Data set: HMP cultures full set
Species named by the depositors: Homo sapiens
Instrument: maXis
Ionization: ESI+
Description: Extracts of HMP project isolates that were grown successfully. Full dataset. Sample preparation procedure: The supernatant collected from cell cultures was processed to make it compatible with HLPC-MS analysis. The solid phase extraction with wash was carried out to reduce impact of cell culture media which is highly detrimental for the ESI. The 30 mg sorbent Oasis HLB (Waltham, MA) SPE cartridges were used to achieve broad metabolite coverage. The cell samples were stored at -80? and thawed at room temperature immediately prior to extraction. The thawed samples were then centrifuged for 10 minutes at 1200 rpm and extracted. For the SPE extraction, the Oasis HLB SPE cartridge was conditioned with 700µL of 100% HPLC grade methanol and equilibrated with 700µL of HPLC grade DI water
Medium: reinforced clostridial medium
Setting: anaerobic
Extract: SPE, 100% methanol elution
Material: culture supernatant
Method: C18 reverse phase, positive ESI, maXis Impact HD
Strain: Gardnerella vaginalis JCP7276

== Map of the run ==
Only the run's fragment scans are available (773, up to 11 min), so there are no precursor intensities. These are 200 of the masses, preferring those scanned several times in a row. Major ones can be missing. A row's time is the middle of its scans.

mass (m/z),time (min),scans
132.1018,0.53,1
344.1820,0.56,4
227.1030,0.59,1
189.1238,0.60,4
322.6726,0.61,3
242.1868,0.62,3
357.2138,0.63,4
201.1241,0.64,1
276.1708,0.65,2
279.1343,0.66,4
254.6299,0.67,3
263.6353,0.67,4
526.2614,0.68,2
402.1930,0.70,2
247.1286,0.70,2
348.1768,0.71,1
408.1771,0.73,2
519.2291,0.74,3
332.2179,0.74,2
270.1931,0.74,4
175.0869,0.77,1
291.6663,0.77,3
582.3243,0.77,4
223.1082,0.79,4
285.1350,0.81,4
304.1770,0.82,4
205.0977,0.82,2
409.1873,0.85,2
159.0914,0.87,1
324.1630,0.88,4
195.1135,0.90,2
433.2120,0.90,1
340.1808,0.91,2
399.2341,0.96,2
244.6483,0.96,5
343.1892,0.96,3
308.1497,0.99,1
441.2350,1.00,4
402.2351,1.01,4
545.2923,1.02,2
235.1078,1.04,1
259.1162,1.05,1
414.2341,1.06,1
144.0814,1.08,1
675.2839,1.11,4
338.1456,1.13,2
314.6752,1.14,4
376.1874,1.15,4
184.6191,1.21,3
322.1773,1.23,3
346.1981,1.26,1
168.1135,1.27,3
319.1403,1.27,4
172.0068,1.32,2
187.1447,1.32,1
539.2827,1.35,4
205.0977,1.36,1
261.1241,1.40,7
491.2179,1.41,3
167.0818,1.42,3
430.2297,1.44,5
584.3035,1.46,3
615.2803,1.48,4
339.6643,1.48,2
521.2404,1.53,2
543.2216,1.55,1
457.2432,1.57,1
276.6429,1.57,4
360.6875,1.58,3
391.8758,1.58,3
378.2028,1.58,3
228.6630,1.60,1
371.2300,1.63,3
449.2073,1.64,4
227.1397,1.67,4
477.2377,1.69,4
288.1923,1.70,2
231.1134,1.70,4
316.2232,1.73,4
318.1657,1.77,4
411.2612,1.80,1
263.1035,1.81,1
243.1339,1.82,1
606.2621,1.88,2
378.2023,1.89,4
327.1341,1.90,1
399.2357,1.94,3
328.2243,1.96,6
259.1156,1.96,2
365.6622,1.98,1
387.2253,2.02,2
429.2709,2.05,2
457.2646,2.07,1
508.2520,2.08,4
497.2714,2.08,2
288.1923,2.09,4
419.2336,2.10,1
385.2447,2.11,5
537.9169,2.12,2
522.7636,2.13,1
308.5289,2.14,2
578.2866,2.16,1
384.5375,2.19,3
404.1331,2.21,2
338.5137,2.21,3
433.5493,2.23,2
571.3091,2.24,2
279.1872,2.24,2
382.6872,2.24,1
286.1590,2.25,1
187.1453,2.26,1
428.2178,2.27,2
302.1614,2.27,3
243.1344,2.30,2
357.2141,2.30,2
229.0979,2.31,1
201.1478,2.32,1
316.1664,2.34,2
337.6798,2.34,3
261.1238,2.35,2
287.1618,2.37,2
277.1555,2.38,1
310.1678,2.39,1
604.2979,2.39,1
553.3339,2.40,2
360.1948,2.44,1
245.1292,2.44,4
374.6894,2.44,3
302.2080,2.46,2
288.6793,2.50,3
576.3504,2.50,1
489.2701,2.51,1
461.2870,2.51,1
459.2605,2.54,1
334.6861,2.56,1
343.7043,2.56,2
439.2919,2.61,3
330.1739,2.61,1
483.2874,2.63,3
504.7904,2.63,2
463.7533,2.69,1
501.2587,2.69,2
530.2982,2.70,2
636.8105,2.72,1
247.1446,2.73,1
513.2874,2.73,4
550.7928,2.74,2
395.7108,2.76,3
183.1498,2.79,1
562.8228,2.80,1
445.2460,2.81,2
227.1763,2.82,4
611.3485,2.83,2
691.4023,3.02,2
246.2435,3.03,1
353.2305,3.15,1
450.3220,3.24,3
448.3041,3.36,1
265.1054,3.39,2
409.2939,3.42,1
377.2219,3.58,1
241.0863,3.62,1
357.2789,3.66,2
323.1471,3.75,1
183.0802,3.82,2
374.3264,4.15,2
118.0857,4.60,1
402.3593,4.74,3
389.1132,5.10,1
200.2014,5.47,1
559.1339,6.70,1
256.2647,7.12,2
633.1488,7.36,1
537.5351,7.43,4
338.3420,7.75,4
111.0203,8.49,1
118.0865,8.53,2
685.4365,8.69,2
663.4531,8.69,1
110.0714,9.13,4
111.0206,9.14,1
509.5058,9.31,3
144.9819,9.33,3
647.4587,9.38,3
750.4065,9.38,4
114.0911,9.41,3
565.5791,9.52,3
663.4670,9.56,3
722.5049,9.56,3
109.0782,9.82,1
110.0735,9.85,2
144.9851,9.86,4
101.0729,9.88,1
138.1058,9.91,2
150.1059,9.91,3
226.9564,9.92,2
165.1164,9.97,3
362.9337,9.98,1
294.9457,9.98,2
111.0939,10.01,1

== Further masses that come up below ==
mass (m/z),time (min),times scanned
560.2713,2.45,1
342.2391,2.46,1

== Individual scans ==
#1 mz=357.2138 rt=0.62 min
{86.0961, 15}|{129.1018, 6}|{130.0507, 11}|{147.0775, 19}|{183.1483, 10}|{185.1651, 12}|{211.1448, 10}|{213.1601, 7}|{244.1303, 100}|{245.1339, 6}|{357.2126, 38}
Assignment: Tentatively Ile-Pro-Gln, CCC(C)C(N)C(=O)N1CCCC1C(=O)NC(CCC(N)=O)C(=O)O or a related isomer (C16H28N4O5, [M+H]+).
Possible structures for C16H28N4O5 [M+H]+ (probability):
  Ile-Pro-Gln, CCC(C)C(N)C(=O)N1CCCC1C(=O)NC(CCC(N)=O)C(=O)O (0.26)
  Leu-Pro-Gln, CC(C)CC(N)C(=O)N1CCCC1C(=O)NC(CCC(N)=O)C(=O)O (0.15)
  not listed (0.59)

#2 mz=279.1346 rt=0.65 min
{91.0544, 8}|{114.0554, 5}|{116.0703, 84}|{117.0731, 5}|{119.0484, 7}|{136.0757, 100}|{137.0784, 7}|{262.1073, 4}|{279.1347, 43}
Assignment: Losses: H3N (ammonia) to 262.1073. Characteristic ions: 136.0757 tyrosine immonium, 91.0544 benzyl/tropylium. Neutral formula C14H18N2O4 ([M+H]+); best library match tyrosyl-proline, SMILES NC(Cc1ccc(O)cc1)C(=O)N1CCCC1C(=O)O. Compound class: Organic acids and derivatives > Carboxylic acids and derivatives.

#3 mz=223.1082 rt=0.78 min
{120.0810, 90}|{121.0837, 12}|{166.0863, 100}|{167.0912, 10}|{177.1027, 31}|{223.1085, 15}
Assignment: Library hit: Glycyl-L-phenylalanine; C11H14N2O3; [M+H]+; C(=O)(CN)NC(Cc1ccccc1)C(=O)O. Class: Organic acids and derivatives > Carboxylic acids and derivatives.

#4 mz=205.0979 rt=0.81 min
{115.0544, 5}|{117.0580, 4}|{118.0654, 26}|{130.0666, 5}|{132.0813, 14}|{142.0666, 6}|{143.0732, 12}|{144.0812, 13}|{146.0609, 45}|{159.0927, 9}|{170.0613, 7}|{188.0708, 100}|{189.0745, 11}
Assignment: Neutral losses: H3N (ammonia) to 188.0708. Level 2: Tryptophan | C11H12N2O2 | [M+H]+ | c1(CC(N)C(=O)O)c[nH]c2ccccc12. (Organoheterocyclic compounds / Indoles and derivatives)

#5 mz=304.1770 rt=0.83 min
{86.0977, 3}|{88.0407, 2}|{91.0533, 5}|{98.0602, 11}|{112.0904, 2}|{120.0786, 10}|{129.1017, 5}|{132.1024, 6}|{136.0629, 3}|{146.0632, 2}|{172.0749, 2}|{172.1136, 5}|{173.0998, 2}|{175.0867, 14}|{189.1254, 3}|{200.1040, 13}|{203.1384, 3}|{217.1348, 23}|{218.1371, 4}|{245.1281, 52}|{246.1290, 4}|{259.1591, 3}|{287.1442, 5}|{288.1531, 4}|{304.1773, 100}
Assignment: Likely N=C(N)NCCCC1NC(=O)C(Cc2ccccc2)NC1=O or a close isomer (C15H21N5O2, [M+H]+). Likely class: Carboxylic acids and derivatives.

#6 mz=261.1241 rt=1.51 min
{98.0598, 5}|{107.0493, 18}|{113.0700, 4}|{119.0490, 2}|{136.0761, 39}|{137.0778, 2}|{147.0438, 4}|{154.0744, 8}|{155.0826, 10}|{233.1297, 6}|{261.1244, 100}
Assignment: Formula C14H16N2O3, ion [M+H]+. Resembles cyclo(tyrosyl-prolyl) (O=C1C(Cc2ccc(O)cc2)N=C(O)C2CCCN12) but not peak for peak; possibly an isomer. Compound class: Carboxylic acids and derivatives.

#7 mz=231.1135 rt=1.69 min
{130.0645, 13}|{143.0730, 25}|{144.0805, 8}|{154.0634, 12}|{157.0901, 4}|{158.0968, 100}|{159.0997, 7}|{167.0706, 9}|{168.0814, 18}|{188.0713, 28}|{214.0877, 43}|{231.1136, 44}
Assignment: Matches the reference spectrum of Tetrahydroharman-3-carboxylic acid. Formula C13H14N2O2, ion [M+H]+, structure CC1NC(C(=O)O)Cc2c1[nH]c1ccccc21. Belongs to Alkaloids and derivatives > Harmala alkaloids.

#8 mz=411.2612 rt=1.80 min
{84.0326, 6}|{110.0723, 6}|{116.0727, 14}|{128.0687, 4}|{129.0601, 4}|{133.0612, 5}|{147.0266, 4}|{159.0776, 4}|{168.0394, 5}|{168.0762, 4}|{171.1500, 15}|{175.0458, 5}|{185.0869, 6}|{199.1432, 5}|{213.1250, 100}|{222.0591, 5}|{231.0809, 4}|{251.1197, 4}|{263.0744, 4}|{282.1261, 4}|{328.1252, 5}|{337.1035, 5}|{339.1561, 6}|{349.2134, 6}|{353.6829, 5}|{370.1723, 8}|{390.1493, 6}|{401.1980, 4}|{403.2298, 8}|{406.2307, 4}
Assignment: Tentatively CC(C)C(N)C(=O)NC(C(=O)N1CCCC1C(=O)N1CCCC1C(=O)O)C(C)C or a related isomer (C20H34N4O5, [M+H]+). This scan alone may not settle the call.

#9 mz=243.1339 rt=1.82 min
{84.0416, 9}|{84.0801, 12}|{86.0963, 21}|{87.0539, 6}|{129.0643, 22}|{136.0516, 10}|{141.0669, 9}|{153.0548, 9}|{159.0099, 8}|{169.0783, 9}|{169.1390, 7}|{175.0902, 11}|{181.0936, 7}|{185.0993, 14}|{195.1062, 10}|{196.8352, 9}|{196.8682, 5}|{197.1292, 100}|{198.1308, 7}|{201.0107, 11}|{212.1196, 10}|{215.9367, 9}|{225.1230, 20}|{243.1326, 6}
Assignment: Losses from the precursor: H2O to 225.1230, CH2O2 to 197.1292. Tentatively PyroglutamylIsoleucine, CCC(C)C(NC(=O)C1CCC(=O)N1)C(=O)O or a related isomer (C11H18N2O4, [M+H]+).

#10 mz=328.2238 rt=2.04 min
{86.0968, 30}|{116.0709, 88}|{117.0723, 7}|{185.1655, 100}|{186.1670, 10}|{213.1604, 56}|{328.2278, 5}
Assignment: C16H30N3O4+; most likely C16H29N3O4 as [M+H]+. No structure assigned. Likely class: Carboxylic acids and derivatives.
Possible structures for C16H29N3O4 [M+H]+ (probability):
  Val-Leu-Pro, CC(C)CC(NC(=O)C(N)C(C)C)C(=O)N1CCCC1C(=O)O (0.29)
  Val-Ile-Pro, CCC(C)C(NC(=O)C(N)C(C)C)C(=O)N1CCCC1C(=O)O (0.14)
  Ile-Val-Pro, CCC(C)C(N)C(=O)NC(C(=O)N1CCCC1C(=O)O)C(C)C (0.06)
  Leu-Val-Pro, CC(C)CC(N)C(=O)NC(C(=O)N1CCCC1C(=O)O)C(C)C (0.05)
  not listed (0.46)

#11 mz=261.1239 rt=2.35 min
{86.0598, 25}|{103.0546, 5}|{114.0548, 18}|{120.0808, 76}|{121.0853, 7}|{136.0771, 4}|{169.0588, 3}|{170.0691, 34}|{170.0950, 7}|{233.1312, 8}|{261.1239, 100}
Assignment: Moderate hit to cyclo(Phe-4-Hyp), O=C1NC(Cc2ccccc2)C(=O)N2CC(O)CC12; C14H16N2O3 as [M+H]+. The formula is firmer than the structure. Class: Organic acids and derivatives > Carboxylic acids and derivatives.

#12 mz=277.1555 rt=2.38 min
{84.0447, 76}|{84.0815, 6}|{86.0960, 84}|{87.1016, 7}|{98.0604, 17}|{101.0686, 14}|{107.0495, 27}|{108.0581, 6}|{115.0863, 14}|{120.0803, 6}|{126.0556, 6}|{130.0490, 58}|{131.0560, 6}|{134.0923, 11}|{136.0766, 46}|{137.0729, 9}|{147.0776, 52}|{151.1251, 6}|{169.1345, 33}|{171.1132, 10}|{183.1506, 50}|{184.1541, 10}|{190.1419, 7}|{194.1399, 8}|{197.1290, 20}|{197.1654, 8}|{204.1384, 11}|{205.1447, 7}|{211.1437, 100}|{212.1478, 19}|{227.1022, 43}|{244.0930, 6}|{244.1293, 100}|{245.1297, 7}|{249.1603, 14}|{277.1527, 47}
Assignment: Losses from the precursor: CO to 249.1603. Tentatively Cyclo(Tyr-Leu), CC(C)CC1NC(=O)C(Cc2ccc(O)cc2)NC1=O or a related isomer (C15H20N2O3, [M+H]+).
Possible structures for C15H20N2O3 [M+H]+ (probability):
  Cyclo(Tyr-Leu), CC(C)CC1NC(=O)C(Cc2ccc(O)cc2)NC1=O (0.42)
  CCC(C)C1NC(=O)C(Cc2ccc(O)cc2)NC1=O (0.11)
  not listed (0.47)

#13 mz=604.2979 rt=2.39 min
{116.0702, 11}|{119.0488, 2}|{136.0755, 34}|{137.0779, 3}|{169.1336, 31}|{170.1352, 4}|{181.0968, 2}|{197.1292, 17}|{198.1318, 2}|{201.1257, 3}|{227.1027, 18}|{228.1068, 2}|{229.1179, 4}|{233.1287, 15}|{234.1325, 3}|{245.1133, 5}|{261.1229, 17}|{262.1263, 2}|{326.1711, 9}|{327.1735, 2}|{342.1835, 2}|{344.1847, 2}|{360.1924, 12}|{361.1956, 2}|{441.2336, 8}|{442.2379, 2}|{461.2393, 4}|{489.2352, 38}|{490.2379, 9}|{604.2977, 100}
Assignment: Likely beta-casochemotide-1, CC(C)C(NC(=O)C1CCCN1C(=O)C(N)Cc1ccc(O)cc1)C(=O)NC(CCC(=O)O)C(=O)N1CCCC1C(=O)O or a close isomer (C29H41N5O9, [M+H]+). Likely class: Polypeptides.

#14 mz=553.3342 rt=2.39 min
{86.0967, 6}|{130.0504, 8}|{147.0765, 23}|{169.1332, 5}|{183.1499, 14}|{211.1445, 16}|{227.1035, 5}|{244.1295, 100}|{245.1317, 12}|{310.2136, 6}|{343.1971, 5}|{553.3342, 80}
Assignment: Tentatively CC(C)CC(N)C(=O)N1CCCC1C(=O)NC(C(=O)N1CCCC1C(=O)NC(CCC(N)=O)C(=O)O)C(C)C or a related isomer (C26H44N6O7, [M+H]+).

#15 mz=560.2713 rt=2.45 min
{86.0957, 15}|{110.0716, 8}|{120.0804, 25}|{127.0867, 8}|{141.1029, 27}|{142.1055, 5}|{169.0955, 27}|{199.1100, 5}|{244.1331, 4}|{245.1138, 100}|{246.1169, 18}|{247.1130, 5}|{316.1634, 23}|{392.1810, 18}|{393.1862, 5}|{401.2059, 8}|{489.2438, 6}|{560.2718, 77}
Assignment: Fragments: 245.1138 C10H17N2O5+, 141.1029 C7H13N2O+. Likely CC(N)C(=O)N1CCCC1C(=O)NC(Cc1ccccc1)C(=O)N1CCCC1C(=O)NC(CCC(=O)O)C(=O)O or a close isomer (C27H37N5O8, [M+H]+).

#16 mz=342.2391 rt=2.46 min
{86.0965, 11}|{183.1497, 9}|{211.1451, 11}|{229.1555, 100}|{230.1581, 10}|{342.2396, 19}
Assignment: Diagnostic: 86.0965 leucine/isoleucine immonium. C17H31N3O4, seen as [M+H]+. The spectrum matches diprotin A, CCC(C)C(N)C(=O)N1CCCC1C(=O)NC(C(=O)O)C(C)CC (MSI level 2). Isomers are not excluded. Belongs to Carboxylic acids and derivatives.

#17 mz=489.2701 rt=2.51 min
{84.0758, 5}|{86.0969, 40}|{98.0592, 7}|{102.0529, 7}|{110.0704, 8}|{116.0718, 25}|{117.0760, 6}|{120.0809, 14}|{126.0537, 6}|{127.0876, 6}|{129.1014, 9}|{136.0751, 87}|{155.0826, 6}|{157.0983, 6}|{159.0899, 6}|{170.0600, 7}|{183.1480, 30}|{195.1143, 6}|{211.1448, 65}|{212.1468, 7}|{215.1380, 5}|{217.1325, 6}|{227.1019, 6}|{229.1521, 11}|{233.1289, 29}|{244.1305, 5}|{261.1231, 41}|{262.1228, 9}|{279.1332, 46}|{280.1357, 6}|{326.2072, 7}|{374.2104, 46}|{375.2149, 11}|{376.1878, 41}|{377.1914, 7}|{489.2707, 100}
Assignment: Tentatively CC(C)CC(N)C(=O)N1CCCC1C(=O)NC(Cc1ccc(O)cc1)C(=O)N1CCCC1C(=O)O or a related isomer (C25H36N4O6, [M+H]+). Likely class: Polypeptides.
Possible structures for C25H36N4O6 [M+H]+ (probability):
  CC(C)CC(N)C(=O)N1CCCC1C(=O)NC(Cc1ccc(O)cc1)C(=O)N1CCCC1C(=O)O (0.34)
  CCC(C)C(N)C(=O)N1CCCC1C(=O)NC(Cc1ccc(O)cc1)C(=O)N1CCCC1C(=O)O (in silico) (0.06)
  not listed (0.60)

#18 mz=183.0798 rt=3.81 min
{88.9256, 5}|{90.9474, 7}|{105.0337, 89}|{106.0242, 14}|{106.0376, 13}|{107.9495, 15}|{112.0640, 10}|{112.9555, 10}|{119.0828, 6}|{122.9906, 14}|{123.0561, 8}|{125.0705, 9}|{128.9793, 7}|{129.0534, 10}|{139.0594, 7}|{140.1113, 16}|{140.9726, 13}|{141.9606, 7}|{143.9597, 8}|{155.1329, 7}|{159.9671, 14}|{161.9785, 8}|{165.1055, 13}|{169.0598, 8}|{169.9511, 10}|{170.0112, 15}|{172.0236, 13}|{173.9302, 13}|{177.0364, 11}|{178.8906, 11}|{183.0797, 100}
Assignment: Losses from the precursor: C6H6 to 105.0337. Tentatively Benzophenone, O=C(c1ccccc1)c1ccccc1 (C13H10O, [M+H]+).

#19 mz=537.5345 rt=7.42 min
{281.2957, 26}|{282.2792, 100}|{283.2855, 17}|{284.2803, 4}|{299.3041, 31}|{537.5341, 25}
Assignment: Tentatively N-[2-(hexadecanoylamino)ethyl]hexadecanamide, CCCCCCCCCCCCCCCC(=O)NCCNC(=O)CCCCCCCCCCCCCCC or a related isomer (C34H68N2O2, [M+H]+). Likely class: Fatty Acyls.

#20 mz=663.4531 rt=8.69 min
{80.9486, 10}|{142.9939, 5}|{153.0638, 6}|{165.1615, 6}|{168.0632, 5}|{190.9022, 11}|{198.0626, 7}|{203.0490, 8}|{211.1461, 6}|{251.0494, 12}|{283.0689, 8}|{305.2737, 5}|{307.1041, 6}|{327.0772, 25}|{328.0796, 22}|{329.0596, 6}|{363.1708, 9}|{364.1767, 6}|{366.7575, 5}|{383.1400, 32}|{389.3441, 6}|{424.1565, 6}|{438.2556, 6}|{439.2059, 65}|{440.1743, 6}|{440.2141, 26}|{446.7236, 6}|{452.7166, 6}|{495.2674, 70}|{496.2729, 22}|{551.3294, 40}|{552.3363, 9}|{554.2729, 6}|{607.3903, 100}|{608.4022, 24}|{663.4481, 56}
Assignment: Losses from the precursor: C4H8 to 607.3903. Likely Tris(2,4-di-tert-butylphenyl)phosphate, CC(C)(C)c1ccc(OP(=O)(Oc2ccc(C(C)(C)C)cc2C(C)(C)C)Oc2ccc(C(C)(C)C)cc2C(C)(C)C)c(C(C)(C)C)c1 or a close isomer (C42H63O4P, [M+H]+).
Possible structures for C42H63O4P [M+H]+ (probability):
  Tris(2,4-di-tert-butylphenyl)phosphate, CC(C)(C)c1ccc(OP(=O)(Oc2ccc(C(C)(C)C)cc2C(C)(C)C)Oc2ccc(C(C)(C)C)cc2C(C)(C)C)c(C(C)(C)C)c1 (0.43)
  tris(3,4-ditert-butylphenyl) phosphate, CC(C)(C)c1ccc(OP(=O)(Oc2ccc(C(C)(C)C)c(C(C)(C)C)c2)Oc2ccc(C(C)(C)C)c(C(C)(C)C)c2)cc1C(C)(C)C (0.06)
  tris(2,5-ditert-butylphenyl) phosphate, CC(C)(C)c1ccc(C(C)(C)C)c(OP(=O)(Oc2cc(C(C)(C)C)ccc2C(C)(C)C)Oc2cc(C(C)(C)C)ccc2C(C)(C)C)c1 (0.04)
  tris(3,5-ditert-butylphenyl) phosphate, CC(C)(C)c1cc(OP(=O)(Oc2cc(C(C)(C)C)cc(C(C)(C)C)c2)Oc2cc(C(C)(C)C)cc(C(C)(C)C)c2)cc(C(C)(C)C)c1 (0.04)
  not listed (0.43)

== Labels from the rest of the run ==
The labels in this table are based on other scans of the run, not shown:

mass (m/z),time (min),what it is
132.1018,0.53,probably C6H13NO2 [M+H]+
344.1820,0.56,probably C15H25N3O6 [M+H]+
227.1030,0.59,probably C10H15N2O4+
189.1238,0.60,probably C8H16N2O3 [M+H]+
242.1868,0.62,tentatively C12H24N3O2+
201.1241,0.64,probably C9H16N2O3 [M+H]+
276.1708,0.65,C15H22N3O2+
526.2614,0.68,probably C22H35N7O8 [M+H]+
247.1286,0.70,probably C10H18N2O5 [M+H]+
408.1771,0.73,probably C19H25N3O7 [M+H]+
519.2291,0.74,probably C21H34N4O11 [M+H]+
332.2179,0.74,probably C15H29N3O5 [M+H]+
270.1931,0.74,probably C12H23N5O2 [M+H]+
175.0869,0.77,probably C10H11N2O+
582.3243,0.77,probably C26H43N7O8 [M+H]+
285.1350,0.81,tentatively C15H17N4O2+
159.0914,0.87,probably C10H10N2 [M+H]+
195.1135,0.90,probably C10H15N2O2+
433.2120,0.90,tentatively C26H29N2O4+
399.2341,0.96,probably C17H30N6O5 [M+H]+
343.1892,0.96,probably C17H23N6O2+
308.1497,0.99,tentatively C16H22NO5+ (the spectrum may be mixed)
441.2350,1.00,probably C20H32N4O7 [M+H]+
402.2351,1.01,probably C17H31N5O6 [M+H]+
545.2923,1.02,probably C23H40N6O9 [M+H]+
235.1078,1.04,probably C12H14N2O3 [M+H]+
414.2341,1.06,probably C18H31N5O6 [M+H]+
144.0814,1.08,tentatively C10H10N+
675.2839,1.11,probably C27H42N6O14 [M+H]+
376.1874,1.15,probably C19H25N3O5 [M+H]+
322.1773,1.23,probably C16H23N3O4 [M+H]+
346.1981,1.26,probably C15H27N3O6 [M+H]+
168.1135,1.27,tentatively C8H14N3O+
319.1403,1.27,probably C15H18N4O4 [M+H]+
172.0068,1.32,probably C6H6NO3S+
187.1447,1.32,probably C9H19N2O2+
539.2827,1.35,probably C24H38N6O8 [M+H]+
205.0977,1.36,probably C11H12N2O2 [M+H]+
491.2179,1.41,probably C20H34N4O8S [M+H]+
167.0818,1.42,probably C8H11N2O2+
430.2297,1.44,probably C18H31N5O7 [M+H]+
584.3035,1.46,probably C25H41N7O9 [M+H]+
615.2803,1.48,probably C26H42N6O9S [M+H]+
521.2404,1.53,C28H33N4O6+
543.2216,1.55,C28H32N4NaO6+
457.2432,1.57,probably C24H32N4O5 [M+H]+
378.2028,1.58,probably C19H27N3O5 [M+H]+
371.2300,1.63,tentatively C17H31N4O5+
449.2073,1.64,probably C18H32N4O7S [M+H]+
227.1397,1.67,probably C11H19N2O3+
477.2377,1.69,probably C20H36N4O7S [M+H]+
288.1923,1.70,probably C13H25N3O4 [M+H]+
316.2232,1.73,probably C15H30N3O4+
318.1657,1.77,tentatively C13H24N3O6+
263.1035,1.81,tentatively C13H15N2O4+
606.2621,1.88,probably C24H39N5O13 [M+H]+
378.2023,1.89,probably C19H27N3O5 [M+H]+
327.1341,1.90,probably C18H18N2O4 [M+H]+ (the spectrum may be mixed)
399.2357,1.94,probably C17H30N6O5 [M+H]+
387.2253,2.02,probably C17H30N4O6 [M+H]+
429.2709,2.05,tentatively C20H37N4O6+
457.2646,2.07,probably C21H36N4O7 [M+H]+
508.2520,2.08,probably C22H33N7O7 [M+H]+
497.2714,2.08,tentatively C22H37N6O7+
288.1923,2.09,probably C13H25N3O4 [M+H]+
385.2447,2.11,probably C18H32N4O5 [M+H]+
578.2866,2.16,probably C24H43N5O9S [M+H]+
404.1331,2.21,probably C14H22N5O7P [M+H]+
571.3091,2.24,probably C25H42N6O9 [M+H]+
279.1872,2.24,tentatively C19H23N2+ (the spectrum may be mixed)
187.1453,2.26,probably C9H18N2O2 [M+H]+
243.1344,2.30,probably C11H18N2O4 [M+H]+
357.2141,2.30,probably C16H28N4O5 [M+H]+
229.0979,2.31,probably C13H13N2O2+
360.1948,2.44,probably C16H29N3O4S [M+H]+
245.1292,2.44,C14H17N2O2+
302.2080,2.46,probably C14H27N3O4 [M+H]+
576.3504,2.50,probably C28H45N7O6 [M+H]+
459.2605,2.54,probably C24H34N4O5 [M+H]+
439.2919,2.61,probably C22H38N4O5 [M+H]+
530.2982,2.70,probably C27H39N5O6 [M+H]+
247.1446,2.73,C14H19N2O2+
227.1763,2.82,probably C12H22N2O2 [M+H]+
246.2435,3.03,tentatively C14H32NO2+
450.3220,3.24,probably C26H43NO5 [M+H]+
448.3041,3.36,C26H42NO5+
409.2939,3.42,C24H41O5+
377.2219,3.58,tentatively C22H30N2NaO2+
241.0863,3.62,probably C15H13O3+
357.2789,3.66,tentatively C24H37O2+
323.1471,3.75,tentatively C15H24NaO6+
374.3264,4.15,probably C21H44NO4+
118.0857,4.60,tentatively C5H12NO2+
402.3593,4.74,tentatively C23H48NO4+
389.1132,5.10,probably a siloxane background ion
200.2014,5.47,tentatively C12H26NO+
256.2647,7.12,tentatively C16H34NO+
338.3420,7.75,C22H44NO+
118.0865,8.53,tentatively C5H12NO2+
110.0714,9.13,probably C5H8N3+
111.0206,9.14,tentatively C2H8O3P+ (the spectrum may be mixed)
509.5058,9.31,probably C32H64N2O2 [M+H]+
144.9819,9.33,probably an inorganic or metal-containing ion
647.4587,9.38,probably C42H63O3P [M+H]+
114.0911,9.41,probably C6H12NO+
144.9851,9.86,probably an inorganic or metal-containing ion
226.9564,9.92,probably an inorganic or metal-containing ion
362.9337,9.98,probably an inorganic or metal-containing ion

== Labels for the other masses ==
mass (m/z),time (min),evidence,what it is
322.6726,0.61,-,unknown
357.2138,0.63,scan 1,"tentatively Ile-Pro-Gln or an isomer, C16H28N4O5 [M+H]+"
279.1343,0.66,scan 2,"putatively tyrosyl-proline, C14H18N2O4 [M+H]+"
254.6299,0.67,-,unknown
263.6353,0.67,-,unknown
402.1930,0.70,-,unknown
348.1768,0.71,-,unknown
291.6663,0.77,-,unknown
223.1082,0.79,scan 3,"putatively Glycyl-L-phenylalanine, C11H14N2O3 [M+H]+"
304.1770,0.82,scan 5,"likely N=C(N)NCCCC1NC(=O)C(Cc2ccccc2)NC1=O or an isomer, C15H21N5O2 [M+H]+"
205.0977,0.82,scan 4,"putatively Tryptophan, C11H12N2O2 [M+H]+"
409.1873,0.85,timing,probably [2M+H]+ of the molecule that gives 205.0977 (putatively Tryptophan)
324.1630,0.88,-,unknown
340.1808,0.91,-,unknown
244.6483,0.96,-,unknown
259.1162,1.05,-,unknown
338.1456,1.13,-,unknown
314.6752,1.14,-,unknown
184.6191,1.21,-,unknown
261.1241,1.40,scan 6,"tentatively cyclo(tyrosyl-prolyl) or an isomer, C14H16N2O3 [M+H]+"
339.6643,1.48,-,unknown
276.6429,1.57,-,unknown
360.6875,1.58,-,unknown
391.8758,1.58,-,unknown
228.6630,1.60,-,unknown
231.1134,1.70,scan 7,"putatively Tetrahydroharman-3-carboxylic acid, C13H14N2O2 [M+H]+"
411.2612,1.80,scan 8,"tentatively CC(C)C(N)C(=O)NC(C(=O)N1CCCC1C(=O)N1CCCC1C(=O)O)C(C)C or an isomer, C20H34N4O5 [M+H]+"
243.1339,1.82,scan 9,"tentatively PyroglutamylIsoleucine or an isomer, C11H18N2O4 [M+H]+"
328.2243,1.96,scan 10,probably C16H29N3O4 [M+H]+
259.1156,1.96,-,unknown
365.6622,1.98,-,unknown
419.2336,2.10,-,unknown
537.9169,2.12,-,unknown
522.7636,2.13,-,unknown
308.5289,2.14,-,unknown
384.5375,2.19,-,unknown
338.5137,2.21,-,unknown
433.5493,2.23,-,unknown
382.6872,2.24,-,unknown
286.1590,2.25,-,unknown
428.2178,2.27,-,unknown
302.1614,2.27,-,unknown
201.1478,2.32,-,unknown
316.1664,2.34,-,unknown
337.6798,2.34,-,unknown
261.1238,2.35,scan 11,"tentatively cyclo(Phe-4-Hyp) or an isomer, C14H16N2O3 [M+H]+"
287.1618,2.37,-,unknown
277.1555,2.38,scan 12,"tentatively Cyclo(Tyr-Leu) or an isomer, C15H20N2O3 [M+H]+"
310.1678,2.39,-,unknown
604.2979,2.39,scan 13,"likely beta-casochemotide-1 or an isomer, C29H41N5O9 [M+H]+"
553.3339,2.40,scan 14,"tentatively CC(C)CC(N)C(=O)N1CCCC1C(=O)NC(C(=O)N1CCCC1C(=O)NC(CCC(N)=O)C(=O)O)C(C)C or an isomer, C26H44N6O7 [M+H]+"
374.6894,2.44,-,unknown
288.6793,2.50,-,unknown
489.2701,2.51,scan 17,"tentatively CC(C)CC(N)C(=O)N1CCCC1C(=O)NC(Cc1ccc(O)cc1)C(=O)N1CCCC1C(=O)O or an isomer, C25H36N4O6 [M+H]+"
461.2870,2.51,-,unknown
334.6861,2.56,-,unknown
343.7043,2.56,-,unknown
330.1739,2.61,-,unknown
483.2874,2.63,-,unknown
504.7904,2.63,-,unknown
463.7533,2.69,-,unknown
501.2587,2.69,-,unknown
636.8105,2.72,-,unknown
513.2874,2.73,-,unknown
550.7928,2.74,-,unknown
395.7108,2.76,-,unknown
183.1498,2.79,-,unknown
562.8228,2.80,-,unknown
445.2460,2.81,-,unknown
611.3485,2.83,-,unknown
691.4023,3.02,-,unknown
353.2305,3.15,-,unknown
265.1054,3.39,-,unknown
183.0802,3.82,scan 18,"tentatively Benzophenone, C13H10O [M+H]+, usually a lab contaminant"
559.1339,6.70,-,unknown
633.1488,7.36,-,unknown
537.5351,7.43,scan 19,"tentatively N-[2-(hexadecanoylamino)ethyl]hexadecanamide or an isomer, C34H68N2O2 [M+H]+, usually a lab contaminant"
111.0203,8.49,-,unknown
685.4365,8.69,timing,"probably [M+Na]+ of the molecule that gives 663.4531 (likely Tris(2,4-di-tert-butylphenyl)phosphate or an isomer), usually a lab contaminant"
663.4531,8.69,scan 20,"likely Tris(2,4-di-tert-butylphenyl)phosphate or an isomer, C42H63O4P [M+H]+, usually a lab contaminant"
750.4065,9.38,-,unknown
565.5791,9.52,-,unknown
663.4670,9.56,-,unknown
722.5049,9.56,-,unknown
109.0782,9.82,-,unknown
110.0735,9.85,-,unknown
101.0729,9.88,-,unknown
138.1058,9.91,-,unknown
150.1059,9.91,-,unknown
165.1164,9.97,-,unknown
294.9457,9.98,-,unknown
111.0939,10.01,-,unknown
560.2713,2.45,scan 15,"likely CC(N)C(=O)N1CCCC1C(=O)NC(Cc1ccccc1)C(=O)N1CCCC1C(=O)NC(CCC(=O)O)C(=O)O or an isomer, C27H37N5O8 [M+H]+"
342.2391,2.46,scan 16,"putatively diprotin A or an isomer, C17H31N3O4 [M+H]+"

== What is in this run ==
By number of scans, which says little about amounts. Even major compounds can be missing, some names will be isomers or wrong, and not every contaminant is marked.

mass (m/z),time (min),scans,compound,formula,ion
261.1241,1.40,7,tentatively cyclo(tyrosyl-prolyl) or an isomer,C14H16N2O3,[M+H]+
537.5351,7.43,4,"tentatively N-[2-(hexadecanoylamino)ethyl]hexadecanamide or an isomer, usually a lab contaminant",C34H68N2O2,[M+H]+
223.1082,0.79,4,putatively Glycyl-L-phenylalanine,C11H14N2O3,[M+H]+
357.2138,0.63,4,tentatively Ile-Pro-Gln or an isomer,C16H28N4O5,[M+H]+
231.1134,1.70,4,putatively Tetrahydroharman-3-carboxylic acid,C13H14N2O2,[M+H]+
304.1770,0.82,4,likely N=C(N)NCCCC1NC(=O)C(Cc2ccccc2)NC1=O or an isomer,C15H21N5O2,[M+H]+
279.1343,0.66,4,putatively tyrosyl-proline,C14H18N2O4,[M+H]+
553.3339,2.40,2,tentatively CC(C)CC(N)C(=O)N1CCCC1C(=O)NC(C(=O)N1CCCC1C(=O)NC(CCC(N)=O)C(=O)O)C(C)C or an isomer,C26H44N6O7,[M+H]+
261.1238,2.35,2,tentatively cyclo(Phe-4-Hyp) or an isomer,C14H16N2O3,[M+H]+
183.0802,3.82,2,"tentatively Benzophenone, usually a lab contaminant",C13H10O,[M+H]+
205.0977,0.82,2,putatively Tryptophan,C11H12N2O2,[M+H]+
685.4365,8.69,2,"likely Tris(2,4-di-tert-butylphenyl)phosphate or an isomer, usually a lab contaminant",C42H63O4P,probably [M+Na]+
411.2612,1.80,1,tentatively CC(C)C(N)C(=O)NC(C(=O)N1CCCC1C(=O)N1CCCC1C(=O)O)C(C)C or an isomer,C20H34N4O5,[M+H]+
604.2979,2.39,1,likely beta-casochemotide-1 or an isomer,C29H41N5O9,[M+H]+
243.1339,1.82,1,tentatively PyroglutamylIsoleucine or an isomer,C11H18N2O4,[M+H]+
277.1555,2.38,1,tentatively Cyclo(Tyr-Leu) or an isomer,C15H20N2O3,[M+H]+
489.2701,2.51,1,tentatively CC(C)CC(N)C(=O)N1CCCC1C(=O)NC(Cc1ccc(O)cc1)C(=O)N1CCCC1C(=O)O or an isomer,C25H36N4O6,[M+H]+
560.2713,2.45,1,likely CC(N)C(=O)N1CCCC1C(=O)NC(Cc1ccccc1)C(=O)N1CCCC1C(=O)NC(CCC(=O)O)C(=O)O or an isomer,C27H37N5O8,[M+H]+
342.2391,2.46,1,putatively diprotin A or an isomer,C17H31N3O4,[M+H]+